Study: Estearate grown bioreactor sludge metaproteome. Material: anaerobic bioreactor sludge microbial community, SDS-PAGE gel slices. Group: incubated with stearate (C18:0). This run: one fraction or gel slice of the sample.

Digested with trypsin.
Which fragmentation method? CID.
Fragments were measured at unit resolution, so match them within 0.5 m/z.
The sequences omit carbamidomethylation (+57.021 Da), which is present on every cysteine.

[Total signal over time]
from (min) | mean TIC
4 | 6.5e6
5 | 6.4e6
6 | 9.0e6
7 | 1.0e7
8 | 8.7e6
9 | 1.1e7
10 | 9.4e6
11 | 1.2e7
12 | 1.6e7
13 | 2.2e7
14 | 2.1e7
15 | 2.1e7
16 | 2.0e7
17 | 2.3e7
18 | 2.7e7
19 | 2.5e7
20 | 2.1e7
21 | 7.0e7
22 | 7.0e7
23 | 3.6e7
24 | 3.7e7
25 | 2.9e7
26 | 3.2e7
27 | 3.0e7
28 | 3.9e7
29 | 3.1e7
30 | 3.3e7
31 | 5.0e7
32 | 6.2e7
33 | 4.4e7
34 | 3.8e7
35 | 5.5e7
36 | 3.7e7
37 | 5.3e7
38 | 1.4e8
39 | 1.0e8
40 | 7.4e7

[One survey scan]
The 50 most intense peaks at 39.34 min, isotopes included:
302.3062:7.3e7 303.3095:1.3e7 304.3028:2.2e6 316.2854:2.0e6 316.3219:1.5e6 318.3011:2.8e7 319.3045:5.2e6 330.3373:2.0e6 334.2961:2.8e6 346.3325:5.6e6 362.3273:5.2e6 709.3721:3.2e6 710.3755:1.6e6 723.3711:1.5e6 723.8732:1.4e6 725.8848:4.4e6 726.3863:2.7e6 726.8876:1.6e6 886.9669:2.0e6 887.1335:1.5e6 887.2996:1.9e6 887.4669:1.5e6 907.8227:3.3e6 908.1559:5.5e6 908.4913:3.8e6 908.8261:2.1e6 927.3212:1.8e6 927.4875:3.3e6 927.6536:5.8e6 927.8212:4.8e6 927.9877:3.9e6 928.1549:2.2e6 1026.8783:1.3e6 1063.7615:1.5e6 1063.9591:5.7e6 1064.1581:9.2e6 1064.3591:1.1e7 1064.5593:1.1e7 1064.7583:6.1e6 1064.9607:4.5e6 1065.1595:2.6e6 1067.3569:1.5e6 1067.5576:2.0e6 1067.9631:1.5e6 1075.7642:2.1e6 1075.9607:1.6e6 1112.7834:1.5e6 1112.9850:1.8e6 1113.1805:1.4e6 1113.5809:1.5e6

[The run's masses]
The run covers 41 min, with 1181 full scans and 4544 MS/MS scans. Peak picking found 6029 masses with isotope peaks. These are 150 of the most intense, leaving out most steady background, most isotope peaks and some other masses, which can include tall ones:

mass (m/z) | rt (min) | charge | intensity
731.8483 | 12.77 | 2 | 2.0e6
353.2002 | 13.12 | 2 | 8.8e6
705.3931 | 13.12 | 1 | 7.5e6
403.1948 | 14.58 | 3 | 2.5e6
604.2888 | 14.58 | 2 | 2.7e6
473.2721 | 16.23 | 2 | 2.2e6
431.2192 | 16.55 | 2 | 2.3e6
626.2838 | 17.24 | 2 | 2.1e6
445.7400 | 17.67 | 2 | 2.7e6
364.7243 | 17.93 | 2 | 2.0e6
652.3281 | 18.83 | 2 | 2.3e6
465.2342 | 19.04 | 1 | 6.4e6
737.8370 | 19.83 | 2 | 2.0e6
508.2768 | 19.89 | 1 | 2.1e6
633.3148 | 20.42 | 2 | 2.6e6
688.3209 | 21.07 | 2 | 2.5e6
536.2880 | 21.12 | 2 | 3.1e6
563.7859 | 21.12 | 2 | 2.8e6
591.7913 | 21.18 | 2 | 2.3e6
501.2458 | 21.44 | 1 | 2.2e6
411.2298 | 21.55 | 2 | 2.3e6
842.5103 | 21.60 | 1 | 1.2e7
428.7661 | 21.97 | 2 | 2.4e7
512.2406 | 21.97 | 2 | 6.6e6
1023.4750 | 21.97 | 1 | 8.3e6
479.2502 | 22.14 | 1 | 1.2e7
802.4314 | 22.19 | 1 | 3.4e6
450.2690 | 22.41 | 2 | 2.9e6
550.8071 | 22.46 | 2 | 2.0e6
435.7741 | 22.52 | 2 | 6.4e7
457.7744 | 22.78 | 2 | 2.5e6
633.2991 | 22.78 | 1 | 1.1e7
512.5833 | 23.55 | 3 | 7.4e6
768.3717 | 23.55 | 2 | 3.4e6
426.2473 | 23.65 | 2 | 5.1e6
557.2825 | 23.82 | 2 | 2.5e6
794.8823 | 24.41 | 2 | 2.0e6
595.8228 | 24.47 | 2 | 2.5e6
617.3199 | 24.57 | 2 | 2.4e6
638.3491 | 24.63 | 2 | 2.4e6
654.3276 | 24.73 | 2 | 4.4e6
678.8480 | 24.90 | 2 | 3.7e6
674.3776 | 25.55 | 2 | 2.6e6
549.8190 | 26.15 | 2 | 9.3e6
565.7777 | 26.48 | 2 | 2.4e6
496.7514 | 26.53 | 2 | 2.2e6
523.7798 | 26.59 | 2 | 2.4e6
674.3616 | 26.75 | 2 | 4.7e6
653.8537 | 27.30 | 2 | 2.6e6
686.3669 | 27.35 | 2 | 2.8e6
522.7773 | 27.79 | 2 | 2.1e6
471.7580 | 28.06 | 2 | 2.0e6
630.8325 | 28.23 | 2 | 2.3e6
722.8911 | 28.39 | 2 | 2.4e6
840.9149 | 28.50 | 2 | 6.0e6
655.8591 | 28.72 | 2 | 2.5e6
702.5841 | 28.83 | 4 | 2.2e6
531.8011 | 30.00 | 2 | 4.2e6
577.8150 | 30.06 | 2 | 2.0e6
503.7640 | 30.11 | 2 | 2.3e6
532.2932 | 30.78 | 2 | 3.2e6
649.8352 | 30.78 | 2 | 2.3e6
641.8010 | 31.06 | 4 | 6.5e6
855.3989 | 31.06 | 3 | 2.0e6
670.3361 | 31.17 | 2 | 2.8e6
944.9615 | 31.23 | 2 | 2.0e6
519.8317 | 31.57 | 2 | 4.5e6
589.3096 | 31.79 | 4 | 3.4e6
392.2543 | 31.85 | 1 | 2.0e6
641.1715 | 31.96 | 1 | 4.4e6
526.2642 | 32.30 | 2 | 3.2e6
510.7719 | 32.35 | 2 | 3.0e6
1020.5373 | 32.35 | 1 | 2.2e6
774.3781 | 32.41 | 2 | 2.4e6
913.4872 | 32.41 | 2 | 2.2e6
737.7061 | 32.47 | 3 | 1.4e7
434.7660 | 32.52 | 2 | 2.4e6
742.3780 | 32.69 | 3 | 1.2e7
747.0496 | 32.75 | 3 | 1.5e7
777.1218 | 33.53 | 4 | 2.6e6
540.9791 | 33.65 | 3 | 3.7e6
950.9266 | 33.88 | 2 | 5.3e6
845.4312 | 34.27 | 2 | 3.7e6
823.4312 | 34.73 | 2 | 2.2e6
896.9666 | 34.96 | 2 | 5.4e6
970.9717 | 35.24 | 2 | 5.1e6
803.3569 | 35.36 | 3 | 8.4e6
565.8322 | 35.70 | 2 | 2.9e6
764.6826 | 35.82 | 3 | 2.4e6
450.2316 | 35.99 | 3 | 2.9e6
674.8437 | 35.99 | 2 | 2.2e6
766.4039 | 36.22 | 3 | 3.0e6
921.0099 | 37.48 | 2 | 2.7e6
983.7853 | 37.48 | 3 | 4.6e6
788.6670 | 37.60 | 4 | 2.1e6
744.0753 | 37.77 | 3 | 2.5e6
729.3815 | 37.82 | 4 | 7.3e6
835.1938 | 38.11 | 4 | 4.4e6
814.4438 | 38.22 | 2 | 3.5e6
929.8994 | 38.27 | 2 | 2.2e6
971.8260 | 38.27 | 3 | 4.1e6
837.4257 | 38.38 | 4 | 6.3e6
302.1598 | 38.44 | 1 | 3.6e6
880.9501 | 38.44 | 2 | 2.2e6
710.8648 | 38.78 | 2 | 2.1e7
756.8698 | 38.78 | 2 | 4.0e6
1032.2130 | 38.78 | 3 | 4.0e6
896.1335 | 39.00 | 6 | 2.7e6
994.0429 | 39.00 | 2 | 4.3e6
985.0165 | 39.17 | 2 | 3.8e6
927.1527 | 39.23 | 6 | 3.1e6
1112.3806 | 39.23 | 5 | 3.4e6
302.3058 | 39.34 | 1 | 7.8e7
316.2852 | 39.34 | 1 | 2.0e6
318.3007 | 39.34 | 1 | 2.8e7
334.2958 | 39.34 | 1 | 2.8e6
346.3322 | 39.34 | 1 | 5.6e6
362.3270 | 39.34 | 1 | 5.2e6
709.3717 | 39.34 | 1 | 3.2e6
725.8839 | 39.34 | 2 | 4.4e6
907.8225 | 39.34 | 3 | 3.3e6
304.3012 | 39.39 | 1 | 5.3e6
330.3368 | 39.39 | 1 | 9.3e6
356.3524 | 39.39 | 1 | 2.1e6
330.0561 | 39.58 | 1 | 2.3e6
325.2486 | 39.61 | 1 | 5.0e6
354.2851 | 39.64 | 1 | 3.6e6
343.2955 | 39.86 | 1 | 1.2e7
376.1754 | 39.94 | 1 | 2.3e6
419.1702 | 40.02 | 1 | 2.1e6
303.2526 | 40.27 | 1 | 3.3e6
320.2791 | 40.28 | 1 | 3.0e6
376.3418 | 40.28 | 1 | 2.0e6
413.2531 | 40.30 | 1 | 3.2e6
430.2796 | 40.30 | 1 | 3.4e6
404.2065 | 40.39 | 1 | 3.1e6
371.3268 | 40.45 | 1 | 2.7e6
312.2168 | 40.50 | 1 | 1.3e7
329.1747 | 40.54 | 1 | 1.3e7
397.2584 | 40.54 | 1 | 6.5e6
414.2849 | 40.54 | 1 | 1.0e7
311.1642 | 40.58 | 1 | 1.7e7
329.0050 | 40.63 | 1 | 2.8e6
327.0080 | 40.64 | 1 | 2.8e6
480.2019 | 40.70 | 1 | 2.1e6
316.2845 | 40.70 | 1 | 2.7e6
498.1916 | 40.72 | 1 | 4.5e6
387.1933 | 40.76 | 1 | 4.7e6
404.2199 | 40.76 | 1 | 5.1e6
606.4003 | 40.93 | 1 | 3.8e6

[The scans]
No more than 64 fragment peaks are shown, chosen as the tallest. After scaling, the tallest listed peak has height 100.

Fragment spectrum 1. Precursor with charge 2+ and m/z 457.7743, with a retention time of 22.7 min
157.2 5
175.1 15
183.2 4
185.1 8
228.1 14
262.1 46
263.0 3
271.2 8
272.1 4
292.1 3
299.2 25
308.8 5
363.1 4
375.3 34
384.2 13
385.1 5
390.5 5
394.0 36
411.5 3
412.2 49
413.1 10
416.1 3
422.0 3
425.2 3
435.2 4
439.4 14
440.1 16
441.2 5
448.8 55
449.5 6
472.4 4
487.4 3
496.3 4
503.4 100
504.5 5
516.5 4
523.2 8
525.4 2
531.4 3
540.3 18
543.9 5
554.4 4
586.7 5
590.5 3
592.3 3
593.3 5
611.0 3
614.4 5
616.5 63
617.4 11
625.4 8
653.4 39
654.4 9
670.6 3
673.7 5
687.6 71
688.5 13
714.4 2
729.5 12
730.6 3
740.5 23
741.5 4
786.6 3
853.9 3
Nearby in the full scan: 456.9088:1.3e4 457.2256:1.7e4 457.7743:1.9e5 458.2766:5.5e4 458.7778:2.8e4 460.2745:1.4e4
Suggested sequence: AGVAIQLSR (high, 99%)
Ion assignments: 175.1 (y1+ +R), 262.1 (y2+ +S), 375.3 (y3+ +L), 503.4 (y4+ +Q), 616.5 (y5+ +I), 687.6 (y6+ +A), 786.6 (y7+ +V), 394.0 (y7++), 228.1 (b3+ +AGV), 299.2 (b4+ +A), 412.2 (b5+ +I), 540.3 (b6+ +Q), 653.4 (b7+ +L), 740.5 (b8+ +S), 157.2 (y1-H2O+), 523.2 (b6-NH3+), 271.2 (a4+), 625.4 (a7+), 448.8 (precursor-H2O++), 413.1 (b5+ M+1), 504.5 (y4+ M+1), 617.4 (y5+ M+1), 654.4 (b7+ M+1), 688.5 (y6+ M+1), 741.5 (b8+ M+1)

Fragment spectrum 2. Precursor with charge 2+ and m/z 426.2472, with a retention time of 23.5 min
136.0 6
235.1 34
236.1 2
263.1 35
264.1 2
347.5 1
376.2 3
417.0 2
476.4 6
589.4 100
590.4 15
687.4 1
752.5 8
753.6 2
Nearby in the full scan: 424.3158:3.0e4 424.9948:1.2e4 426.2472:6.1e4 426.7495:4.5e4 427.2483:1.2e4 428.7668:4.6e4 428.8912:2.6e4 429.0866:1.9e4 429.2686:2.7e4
Suggested sequence: VYLELSK (high, 98%)
Ion assignments: 476.4 (y4+), 589.4 (y5+ +L), 752.5 (y6+ +Y), 263.1 (b2+ +VY), 376.2 (b3+ +L), 687.4 (b6-H2O+), 235.1 (a2+), 136.0 (immonium Y), 590.4 (y5+ M+1), 753.6 (y6+ M+1)

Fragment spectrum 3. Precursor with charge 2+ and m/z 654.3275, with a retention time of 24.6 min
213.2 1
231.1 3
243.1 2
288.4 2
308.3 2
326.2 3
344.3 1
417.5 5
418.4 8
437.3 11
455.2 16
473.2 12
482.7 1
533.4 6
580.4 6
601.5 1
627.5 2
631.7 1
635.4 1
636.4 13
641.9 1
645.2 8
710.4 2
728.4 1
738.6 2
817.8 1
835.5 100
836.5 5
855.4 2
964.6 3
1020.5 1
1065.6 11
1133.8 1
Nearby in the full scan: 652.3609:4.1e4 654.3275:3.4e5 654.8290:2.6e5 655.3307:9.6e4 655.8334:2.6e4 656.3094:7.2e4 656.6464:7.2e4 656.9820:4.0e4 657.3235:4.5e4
Suggested sequence: EITEPGTYEIR (high, 99%)
Ion assignments: 288.4 (y2+ +IR), 417.5 (y3+ +E), 580.4 (y4+ +Y), 738.6 (y6+ +GT), 835.5 (y7+ +P), 418.4 (y7++), 964.6 (y8+ +E), 1065.6 (y9+ +T), 533.4 (y9++), 473.2 (b4+), 627.5 (b6+ +PG), 728.4 (b7+ +T), 1020.5 (b9+ +YE), 326.2 (b3-H2O+), 455.2 (b4-H2O+), 710.4 (b7-H2O+), 645.2 (precursor-H2O++), 836.5 (y7+ M+1)

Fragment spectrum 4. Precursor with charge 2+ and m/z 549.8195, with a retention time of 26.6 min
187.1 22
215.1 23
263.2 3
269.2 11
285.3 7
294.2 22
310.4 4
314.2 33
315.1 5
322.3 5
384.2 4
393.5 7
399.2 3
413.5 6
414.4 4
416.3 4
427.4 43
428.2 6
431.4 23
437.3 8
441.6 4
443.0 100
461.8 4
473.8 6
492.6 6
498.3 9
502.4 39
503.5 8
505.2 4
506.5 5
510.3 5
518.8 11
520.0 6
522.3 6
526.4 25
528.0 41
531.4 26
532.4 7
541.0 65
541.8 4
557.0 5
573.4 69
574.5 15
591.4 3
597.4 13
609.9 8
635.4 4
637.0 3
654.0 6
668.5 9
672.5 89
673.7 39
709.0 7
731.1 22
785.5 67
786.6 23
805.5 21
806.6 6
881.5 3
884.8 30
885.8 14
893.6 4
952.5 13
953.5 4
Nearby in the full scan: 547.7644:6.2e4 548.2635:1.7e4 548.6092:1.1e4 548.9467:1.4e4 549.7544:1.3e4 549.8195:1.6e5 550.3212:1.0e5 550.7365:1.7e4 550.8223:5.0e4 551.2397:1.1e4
Suggested sequence: DVVIVAAHFK (high, 99%)
Ion assignments: 294.2 (y2+ +FK), 431.4 (y3+ +H), 502.4 (y4+ +A), 573.4 (y5+ +A), 672.5 (y6+ +V), 785.5 (y7+ +I), 393.5 (y7++), 884.8 (y8+ +V), 443.0 (y8++), 215.1 (b2+ +DV), 314.2 (b3+ +V), 427.4 (b4+ +I), 526.4 (b5+ +V), 597.4 (b6+ +A), 668.5 (b7+ +A), 805.5 (b8+ +H), 952.5 (b9+ +F), 187.1 (a2+), 399.2 (a4+), 498.3 (a5+), 541.0 (precursor-H2O++), 428.2 (b4+ M+1), 503.5 (y4+ M+1), 574.5 (y5+ M+1), 673.7 (y6+ M+1), 786.6 (y7+ M+1), 806.6 (b8+ M+1), 885.8 (y8+ M+1), 953.5 (b9+ M+1)

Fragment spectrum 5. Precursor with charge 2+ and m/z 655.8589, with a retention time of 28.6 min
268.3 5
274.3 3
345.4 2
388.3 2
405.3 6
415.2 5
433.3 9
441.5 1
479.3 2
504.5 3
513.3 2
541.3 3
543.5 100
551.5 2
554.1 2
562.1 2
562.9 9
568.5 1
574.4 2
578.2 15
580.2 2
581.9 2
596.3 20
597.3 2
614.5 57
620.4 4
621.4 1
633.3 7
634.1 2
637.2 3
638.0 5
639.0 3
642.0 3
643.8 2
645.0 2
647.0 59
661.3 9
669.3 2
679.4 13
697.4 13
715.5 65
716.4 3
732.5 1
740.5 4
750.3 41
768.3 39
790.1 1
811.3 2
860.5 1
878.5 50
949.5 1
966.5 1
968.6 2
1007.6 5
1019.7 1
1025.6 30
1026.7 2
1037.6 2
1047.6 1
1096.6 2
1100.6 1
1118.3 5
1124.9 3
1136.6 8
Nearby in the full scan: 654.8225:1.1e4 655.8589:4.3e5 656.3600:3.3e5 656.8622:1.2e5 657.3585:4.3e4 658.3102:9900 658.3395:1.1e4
Suggested sequence: VSVFYTAPTAVR (high, 99%)
Ion assignments: 274.3 (y2+ +VR), 543.5 (y5+ +PTA), 614.5 (y6+ +A), 715.5 (y7+ +T), 878.5 (y8+ +Y), 1025.6 (y9+ +F), 513.3 (y9++), 562.9 (y10++ +V), 433.3 (b4+), 596.3 (b5+ +Y), 697.4 (b6+ +T), 768.3 (b7+ +A), 966.5 (b9+ +PT), 1136.6 (b11+ +AV), 1007.6 (y9-H2O+), 268.3 (b3-H2O+), 415.2 (b4-H2O+), 578.2 (b5-H2O+), 679.4 (b6-H2O+), 750.3 (b7-H2O+), 405.3 (a4+), 669.3 (a6+), 740.5 (a7+), 647.0 (precursor-H2O++), 597.3 (b5+ M+1), 716.4 (y7+ M+1), 1026.7 (y9+ M+1)

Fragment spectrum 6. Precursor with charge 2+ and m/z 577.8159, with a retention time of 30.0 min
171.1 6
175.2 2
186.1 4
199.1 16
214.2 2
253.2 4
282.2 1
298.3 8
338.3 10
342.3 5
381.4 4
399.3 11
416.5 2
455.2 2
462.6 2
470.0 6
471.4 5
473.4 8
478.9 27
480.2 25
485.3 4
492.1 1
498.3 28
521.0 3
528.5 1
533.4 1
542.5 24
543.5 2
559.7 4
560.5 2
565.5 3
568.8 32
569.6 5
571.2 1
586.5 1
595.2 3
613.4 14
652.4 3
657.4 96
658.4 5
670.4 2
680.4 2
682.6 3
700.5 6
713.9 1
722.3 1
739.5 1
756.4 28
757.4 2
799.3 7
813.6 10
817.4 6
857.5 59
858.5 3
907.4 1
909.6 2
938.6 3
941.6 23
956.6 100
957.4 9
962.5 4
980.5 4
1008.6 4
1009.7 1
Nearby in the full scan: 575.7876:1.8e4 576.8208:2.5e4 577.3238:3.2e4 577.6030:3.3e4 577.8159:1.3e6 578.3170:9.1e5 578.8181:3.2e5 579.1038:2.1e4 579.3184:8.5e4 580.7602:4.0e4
Suggested sequence: AIITVDGFYR (high, 99%)
Ion assignments: 175.2 (y1+ +R), 338.3 (y2+ +Y), 485.3 (y3+ +F), 657.4 (y5+ +DG), 756.4 (y6+ +V), 857.5 (y7+ +T), 298.3 (b3+ +AII), 399.3 (b4+ +T), 498.3 (b5+ +V), 613.4 (b6+ +D), 670.4 (b7+ +G), 817.4 (b8+ +F), 980.5 (b9+ +Y), 381.4 (b4-H2O+), 480.2 (b5-H2O+), 652.4 (b7-H2O+), 962.5 (b9-H2O+), 542.5 (y4+ or y9++), 568.8 (precursor-H2O++), 658.4 (y5+ M+1), 757.4 (y6+ M+1), 858.5 (y7+ M+1)

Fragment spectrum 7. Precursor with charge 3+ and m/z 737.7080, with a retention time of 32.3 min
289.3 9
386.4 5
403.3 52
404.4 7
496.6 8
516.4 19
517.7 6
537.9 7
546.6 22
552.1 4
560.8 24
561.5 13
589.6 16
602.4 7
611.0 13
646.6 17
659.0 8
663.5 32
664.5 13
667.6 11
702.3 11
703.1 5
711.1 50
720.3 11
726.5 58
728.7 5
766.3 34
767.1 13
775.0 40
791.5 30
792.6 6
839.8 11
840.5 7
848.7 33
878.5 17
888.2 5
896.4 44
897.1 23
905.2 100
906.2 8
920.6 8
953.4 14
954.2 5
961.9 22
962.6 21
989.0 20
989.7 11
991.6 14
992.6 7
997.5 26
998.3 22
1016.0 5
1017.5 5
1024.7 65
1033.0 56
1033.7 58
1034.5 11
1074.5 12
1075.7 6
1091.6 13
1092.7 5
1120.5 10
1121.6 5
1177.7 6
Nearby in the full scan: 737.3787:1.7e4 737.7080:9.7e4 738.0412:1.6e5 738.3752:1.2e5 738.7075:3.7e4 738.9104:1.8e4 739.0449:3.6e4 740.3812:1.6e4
Suggested sequence: LGEHNIDVLEGNEQFINAAK (high, 99%)
Ion assignments: 289.3 (y3+ +AAK), 403.3 (y4+ +N), 516.4 (y5+ +I), 663.5 (y6+ +F), 791.5 (y7+ +Q), 920.6 (y8+ +E), 1091.6 (y10+ +GN), 546.6 (y10++), 611.0 (y11++ +E), 667.6 (y12++ +L), 888.2 (y16++), 878.5 (b8+), 991.6 (b9+ +L), 560.8 (b10++ +E), 1177.7 (b11+ +G), 589.6 (b11++), 646.6 (b12++ +N), 711.1 (b13++ +E), 848.7 (b15++ +QF), 905.2 (b16++ +I), 961.9 (b17++ +N), 997.5 (b18++ +A), 1033.0 (b19++ +A), 1017.5 (y9-NH3+), 404.4 (y4+ M+1), 792.6 (y7+ M+1), 992.6 (b9+ M+1), 1092.7 (y10+ M+1)

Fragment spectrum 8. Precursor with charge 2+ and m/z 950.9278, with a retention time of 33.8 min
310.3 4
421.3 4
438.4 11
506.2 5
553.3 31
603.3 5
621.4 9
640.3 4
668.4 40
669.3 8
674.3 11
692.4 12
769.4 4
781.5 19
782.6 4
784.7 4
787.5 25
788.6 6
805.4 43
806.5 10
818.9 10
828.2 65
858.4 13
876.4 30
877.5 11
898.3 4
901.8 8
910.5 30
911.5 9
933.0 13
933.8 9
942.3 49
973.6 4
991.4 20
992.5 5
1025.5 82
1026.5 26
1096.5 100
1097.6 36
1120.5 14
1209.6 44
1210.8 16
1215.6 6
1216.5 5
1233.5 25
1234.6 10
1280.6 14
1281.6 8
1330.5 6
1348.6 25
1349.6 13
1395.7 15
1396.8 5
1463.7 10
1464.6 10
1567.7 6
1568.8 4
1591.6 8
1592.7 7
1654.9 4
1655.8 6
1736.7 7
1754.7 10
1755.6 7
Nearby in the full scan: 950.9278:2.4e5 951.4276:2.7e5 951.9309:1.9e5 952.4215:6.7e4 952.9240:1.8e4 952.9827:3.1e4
Suggested sequence: VFSGDDALADEIDDQYK (high, 99%)
Ion assignments: 310.3 (y2+ +YK), 438.4 (y3+ +Q), 553.3 (y4+ +D), 668.4 (y5+ +D), 781.5 (y6+ +I), 910.5 (y7+ +E), 1025.5 (y8+ +D), 1096.5 (y9+ +A), 1209.6 (y10+ +L), 1280.6 (y11+ +A), 1395.7 (y12+ +D), 1567.7 (y14+ +GD), 1654.9 (y15+ +S), 828.2 (y15++), 506.2 (b5+), 621.4 (b6+ +D), 692.4 (b7+ +A), 805.4 (b8+ +L), 876.4 (b9+ +A), 991.4 (b10+ +D), 1120.5 (b11+ +E), 1233.5 (b12+ +I), 1348.6 (b13+ +D), 1463.7 (b14+ +D), 1591.6 (b15+ +Q), 1754.7 (b16+ +Y), 421.3 (y3-NH3+), 818.9 (y15-H2O++), 603.3 (b6-H2O+), 674.3 (b7-H2O+), 858.4 (b9-H2O+), 973.6 (b10-H2O+), 1215.6 (b12-H2O+), 1330.5 (b13-H2O+), 1736.7 (b16-H2O+), 942.3 (precursor-H2O++), 669.3 (y5+ M+1), 782.6 (y6+ M+1), 806.5 (b8+ M+1), 877.5 (b9+ M+1), 911.5 (y7+ M+1), 992.5 (b10+ M+1), 1026.5 (y8+ M+1), 1097.6 (y9+ M+1), 1210.8 (y10+ M+1), 1216.5 (b12-H2O+ M+1), 1234.6 (b12+ M+1), 1281.6 (y11+ M+1), 1349.6 (b13+ M+1), 1396.8 (y12+ M+1), 1464.6 (b14+ M+1), 1568.8 (y14+ M+1), 1592.7 (b15+ M+1), 1755.6 (b16+ M+1)

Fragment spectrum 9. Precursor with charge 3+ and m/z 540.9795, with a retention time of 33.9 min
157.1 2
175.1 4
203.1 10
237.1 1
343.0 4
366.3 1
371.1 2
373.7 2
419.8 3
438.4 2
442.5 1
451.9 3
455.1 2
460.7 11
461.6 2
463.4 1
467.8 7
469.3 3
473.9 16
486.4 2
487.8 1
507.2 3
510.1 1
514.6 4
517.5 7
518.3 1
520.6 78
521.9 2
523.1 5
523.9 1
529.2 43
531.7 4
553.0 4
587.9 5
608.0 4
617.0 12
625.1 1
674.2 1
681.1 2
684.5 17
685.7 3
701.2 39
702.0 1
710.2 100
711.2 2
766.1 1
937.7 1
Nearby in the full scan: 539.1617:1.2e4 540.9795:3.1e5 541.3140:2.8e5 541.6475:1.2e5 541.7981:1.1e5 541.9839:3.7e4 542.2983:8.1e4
Suggested sequence: TTWQAIHVPTIVVR (high, 99%)
Ion assignments: 684.5 (y6+), 343.0 (y6++), 553.0 (y10++), 617.0 (y11++ +Q), 710.2 (y12++ +W), 473.9 (y12+++), 203.1 (b2+ +TT), 419.8 (b7++), 157.1 (y1-H2O+), 451.9 (y8-H2O++), 608.0 (y11-H2O++), 701.2 (b6+ or y12-H2O++), 685.7 (y6+ M+1)

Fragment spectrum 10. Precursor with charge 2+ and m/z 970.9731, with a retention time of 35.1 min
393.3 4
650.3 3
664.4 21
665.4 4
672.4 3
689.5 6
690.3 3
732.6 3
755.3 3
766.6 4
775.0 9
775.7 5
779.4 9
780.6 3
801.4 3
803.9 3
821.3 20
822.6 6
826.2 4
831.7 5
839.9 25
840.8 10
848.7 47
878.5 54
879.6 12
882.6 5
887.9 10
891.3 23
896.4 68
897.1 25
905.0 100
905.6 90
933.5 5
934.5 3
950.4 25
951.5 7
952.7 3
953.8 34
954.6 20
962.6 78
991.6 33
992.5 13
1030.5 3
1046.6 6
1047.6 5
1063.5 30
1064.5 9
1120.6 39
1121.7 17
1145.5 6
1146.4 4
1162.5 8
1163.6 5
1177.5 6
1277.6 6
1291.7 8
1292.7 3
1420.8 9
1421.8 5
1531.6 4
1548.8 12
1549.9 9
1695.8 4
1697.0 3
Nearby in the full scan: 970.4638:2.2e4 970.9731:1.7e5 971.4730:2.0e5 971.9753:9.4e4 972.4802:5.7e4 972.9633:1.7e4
Relative to scan 7, this peptide measures about 270.17 Da lighter. Shared peaks include that scan's b8+, b9+, b11+, b15++ and b16++. Shifted by that mass: that scan's y6+ to 393.3 (y3+ here), y8+ to 650.3 (y5+ here), y10+ to 821.3 (y7+ here).
Suggested sequence: LGEHNIDVLEGNEQFIN (high, 99%)
Ion assignments: 393.3 (y3+ +FIN), 650.3 (y5+ +EQ), 821.3 (y7+ +GN), 950.4 (y8+ +E), 1063.5 (y9+ +L), 1162.5 (y10+ +V), 1277.6 (y11+ +D), 664.4 (b6+), 779.4 (b7+ +D), 878.5 (b8+ +V), 991.6 (b9+ +L), 1120.6 (b10+ +E), 1177.5 (b11+ +G), 1291.7 (b12+ +N), 1420.8 (b13+ +E), 1548.8 (b14+ +Q), 775.0 (b14++), 1695.8 (b15+ +F), 848.7 (b15++), 905.0 (b16++ +I), 933.5 (y8-NH3+), 1046.6 (y9-NH3+), 665.4 (b6+ M+1), 780.6 (b7+ M+1), 879.6 (b8+ M+1), 934.5 (y8-NH3+ M+1), 951.5 (y8+ M+1), 992.5 (b9+ M+1), 1047.6 (y9-NH3+ M+1), 1064.5 (y9+ M+1), 1121.7 (b10+ M+1), 1163.6 (y10+ M+1), 1292.7 (b12+ M+1), 1421.8 (b13+ M+1), 1549.9 (b14+ M+1), 1697.0 (b15+ M+1)

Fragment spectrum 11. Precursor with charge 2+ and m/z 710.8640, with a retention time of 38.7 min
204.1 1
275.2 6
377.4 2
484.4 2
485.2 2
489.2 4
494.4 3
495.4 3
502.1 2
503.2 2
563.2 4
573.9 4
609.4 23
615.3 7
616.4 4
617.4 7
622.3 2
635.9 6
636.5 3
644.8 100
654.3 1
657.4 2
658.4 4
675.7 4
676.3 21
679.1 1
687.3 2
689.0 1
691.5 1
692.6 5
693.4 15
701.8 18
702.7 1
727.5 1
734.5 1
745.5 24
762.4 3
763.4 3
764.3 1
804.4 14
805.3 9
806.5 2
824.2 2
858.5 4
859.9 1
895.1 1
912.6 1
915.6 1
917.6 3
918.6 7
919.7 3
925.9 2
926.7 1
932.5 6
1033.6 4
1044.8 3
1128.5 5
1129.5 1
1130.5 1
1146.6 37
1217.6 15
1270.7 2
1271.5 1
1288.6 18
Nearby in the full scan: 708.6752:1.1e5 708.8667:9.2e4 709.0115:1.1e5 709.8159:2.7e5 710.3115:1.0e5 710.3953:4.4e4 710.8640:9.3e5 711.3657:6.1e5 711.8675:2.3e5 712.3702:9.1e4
Suggested sequence: YVNWIQQTIAAN (high, 99%)
Ion assignments: 204.1 (y2+ +AN), 275.2 (y3+ +A), 489.2 (y5+ +TI), 617.4 (y6+ +Q), 745.5 (y7+ +Q), 858.5 (y8+ +I), 563.2 (b4+), 676.3 (b5+ +I), 804.4 (b6+ +Q), 932.5 (b7+ +Q), 1033.6 (b8+ +T), 1146.6 (b9+ +I), 1217.6 (b10+ +A), 1288.6 (b11+ +A), 658.4 (b5-H2O+), 1128.5 (b9-H2O+), 1270.7 (b11-H2O+), 701.8 (precursor-H2O++), 805.3 (b6+ M+1), 1271.5 (b11-H2O+ M+1)

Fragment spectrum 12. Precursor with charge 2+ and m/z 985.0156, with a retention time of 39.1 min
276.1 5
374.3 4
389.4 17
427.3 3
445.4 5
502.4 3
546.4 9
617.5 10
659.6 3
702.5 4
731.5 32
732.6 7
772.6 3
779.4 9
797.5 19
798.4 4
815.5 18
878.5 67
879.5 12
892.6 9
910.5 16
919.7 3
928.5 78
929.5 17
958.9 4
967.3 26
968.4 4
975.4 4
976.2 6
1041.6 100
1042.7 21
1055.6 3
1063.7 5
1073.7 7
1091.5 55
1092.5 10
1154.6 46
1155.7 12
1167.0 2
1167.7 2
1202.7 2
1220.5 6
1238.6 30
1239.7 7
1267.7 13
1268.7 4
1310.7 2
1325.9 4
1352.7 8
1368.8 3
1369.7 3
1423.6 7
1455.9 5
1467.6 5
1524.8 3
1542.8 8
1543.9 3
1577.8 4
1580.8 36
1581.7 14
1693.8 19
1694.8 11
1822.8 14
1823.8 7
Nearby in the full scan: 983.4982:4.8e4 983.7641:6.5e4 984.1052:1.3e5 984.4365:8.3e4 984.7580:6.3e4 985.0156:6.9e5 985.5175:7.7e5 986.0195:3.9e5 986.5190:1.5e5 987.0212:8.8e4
Suggested sequence: GAQAVSSTLLYFNDIIEK (high, 99%)
Ion assignments: 276.1 (y2+ +EK), 389.4 (y3+ +I), 502.4 (y4+ +I), 617.5 (y5+ +D), 731.5 (y6+ +N), 878.5 (y7+ +F), 1041.6 (y8+ +Y), 1154.6 (y9+ +L), 1267.7 (y10+ +L), 1368.8 (y11+ +T), 1455.9 (y12+ +S), 1542.8 (y13+ +S), 427.3 (b5+), 702.5 (b8+ +SST), 815.5 (b9+ +L), 928.5 (b10+ +L), 1091.5 (b11+ +Y), 1238.6 (b12+ +F), 1352.7 (b13+ +N), 1467.6 (b14+ +D), 1580.8 (b15+ +I), 1693.8 (b16+ +I), 1822.8 (b17+ +E), 1524.8 (y13-H2O+), 797.5 (b9-H2O+), 910.5 (b10-H2O+), 1073.7 (b11-H2O+), 1220.5 (b12-H2O+), 1063.7 (a11+), 976.2 (precursor-H2O++), 732.6 (y6+ M+1), 879.5 (y7+ M+1), 929.5 (b10+ M+1), 1042.7 (y8+ M+1), 1092.5 (b11+ M+1), 1155.7 (y9+ M+1), 1239.7 (b12+ M+1), 1268.7 (y10+ M+1), 1543.9 (y13+ M+1), 1581.7 (b15+ M+1), 1694.8 (b16+ M+1), 1823.8 (b17+ M+1)

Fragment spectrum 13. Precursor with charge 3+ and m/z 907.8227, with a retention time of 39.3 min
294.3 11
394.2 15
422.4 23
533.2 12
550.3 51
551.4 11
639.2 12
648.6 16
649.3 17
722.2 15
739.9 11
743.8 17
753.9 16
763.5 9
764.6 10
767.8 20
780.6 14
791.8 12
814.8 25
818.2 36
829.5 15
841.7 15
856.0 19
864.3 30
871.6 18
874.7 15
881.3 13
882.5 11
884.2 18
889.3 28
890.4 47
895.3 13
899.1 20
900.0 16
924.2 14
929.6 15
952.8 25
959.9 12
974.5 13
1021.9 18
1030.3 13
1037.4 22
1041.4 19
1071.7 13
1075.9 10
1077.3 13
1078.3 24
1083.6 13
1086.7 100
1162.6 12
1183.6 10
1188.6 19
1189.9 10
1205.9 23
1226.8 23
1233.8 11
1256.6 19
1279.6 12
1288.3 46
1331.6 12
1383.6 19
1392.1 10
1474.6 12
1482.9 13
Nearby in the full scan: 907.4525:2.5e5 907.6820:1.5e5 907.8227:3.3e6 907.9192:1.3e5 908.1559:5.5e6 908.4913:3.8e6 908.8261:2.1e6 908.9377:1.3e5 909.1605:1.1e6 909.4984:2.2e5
Suggested sequence: VNAASEFVVGLTGAASATVEALIQQFK (fairly high, 90%)
Ion assignments: 294.3 (y2+ +FK), 422.4 (y3+ +Q), 550.3 (y4+ +Q), 767.8 (y15++), 874.7 (y17++ +LT), 952.8 (y19++ +VG), 1183.6 (y23++), 974.5 (b10+), 1188.6 (b12+ +LT), 1474.6 (b16+), 1030.3 (b22++), 1086.7 (b23++ +I), 1288.3 (b26++ +QQF), 829.5 (y7-H2O+), 764.6 (b17-H2O++), 818.2 (y16++ or b8+), 1075.9 (y21++ or y9+), 551.4 (y4+ M+1)

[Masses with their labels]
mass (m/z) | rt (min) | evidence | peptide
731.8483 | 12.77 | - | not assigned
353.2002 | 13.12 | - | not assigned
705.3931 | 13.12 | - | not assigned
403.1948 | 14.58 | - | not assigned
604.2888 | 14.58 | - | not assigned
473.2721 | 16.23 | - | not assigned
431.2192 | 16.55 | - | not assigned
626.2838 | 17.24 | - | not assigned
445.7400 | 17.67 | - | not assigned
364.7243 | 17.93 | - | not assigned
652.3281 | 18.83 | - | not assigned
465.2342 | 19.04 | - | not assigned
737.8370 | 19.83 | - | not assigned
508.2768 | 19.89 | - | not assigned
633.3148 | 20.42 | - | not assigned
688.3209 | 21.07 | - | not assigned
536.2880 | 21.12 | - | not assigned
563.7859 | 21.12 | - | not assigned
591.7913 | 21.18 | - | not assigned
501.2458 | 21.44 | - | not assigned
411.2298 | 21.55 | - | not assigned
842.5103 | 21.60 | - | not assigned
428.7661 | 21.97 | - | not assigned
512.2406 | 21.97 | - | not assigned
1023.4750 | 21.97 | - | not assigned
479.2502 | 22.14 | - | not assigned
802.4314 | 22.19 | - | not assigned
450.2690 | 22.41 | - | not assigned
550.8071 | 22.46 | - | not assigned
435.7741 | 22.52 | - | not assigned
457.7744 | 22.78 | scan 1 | AGVAIQLSR
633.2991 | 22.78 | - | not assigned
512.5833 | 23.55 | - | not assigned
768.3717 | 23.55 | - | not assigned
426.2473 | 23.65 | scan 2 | VYLELSK
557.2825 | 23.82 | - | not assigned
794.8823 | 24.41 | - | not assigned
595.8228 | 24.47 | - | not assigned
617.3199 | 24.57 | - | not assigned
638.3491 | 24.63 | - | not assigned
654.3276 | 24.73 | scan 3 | EITEPGTYEIR
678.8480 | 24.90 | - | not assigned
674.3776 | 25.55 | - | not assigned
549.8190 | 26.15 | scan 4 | DVVIVAAHFK
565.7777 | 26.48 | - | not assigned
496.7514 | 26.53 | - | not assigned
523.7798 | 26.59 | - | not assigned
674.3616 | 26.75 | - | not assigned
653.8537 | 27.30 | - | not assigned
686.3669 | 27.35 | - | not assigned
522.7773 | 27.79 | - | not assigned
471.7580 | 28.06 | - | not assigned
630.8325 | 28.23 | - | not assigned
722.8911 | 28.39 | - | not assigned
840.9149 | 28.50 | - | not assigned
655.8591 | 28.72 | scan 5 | VSVFYTAPTAVR
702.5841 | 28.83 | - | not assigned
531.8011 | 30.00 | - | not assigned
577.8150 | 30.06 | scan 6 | AIITVDGFYR
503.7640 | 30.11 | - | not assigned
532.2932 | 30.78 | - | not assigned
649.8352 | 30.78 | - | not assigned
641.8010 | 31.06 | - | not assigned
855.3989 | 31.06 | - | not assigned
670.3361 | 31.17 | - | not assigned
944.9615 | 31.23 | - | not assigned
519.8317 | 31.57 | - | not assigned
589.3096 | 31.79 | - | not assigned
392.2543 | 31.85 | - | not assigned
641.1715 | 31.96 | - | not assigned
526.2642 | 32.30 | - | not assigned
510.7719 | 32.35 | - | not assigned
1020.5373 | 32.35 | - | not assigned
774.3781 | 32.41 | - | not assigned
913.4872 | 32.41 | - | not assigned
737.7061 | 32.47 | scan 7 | LGEHNIDVLEGNEQFINAAK
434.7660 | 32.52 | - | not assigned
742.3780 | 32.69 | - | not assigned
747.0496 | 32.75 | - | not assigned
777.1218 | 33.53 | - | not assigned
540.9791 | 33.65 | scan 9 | TTWQAIHVPTIVVR
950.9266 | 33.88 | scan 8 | VFSGDDALADEIDDQYK
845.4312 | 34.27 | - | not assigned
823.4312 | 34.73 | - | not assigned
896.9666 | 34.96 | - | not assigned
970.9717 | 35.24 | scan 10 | LGEHNIDVLEGNEQFIN
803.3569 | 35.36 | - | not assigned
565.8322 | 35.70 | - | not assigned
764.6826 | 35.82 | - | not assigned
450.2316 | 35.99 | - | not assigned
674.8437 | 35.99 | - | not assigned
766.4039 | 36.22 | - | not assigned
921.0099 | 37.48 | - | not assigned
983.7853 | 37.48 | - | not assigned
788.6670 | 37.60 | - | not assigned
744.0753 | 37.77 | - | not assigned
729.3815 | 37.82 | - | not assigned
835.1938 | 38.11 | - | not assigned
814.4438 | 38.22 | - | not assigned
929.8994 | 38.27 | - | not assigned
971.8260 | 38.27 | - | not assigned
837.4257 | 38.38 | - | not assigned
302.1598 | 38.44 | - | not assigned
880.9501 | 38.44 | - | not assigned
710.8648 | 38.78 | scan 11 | YVNWIQQTIAAN
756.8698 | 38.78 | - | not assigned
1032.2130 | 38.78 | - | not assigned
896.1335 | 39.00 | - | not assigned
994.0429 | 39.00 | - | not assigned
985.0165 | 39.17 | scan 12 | GAQAVSSTLLYFNDIIEK
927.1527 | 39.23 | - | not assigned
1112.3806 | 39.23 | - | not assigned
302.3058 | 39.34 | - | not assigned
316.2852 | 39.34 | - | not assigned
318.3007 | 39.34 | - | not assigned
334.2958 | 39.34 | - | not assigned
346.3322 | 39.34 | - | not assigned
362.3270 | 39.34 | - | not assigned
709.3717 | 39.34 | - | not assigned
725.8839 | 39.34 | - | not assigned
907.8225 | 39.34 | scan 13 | VNAASEFVVGLTGAASATVEALIQQFK
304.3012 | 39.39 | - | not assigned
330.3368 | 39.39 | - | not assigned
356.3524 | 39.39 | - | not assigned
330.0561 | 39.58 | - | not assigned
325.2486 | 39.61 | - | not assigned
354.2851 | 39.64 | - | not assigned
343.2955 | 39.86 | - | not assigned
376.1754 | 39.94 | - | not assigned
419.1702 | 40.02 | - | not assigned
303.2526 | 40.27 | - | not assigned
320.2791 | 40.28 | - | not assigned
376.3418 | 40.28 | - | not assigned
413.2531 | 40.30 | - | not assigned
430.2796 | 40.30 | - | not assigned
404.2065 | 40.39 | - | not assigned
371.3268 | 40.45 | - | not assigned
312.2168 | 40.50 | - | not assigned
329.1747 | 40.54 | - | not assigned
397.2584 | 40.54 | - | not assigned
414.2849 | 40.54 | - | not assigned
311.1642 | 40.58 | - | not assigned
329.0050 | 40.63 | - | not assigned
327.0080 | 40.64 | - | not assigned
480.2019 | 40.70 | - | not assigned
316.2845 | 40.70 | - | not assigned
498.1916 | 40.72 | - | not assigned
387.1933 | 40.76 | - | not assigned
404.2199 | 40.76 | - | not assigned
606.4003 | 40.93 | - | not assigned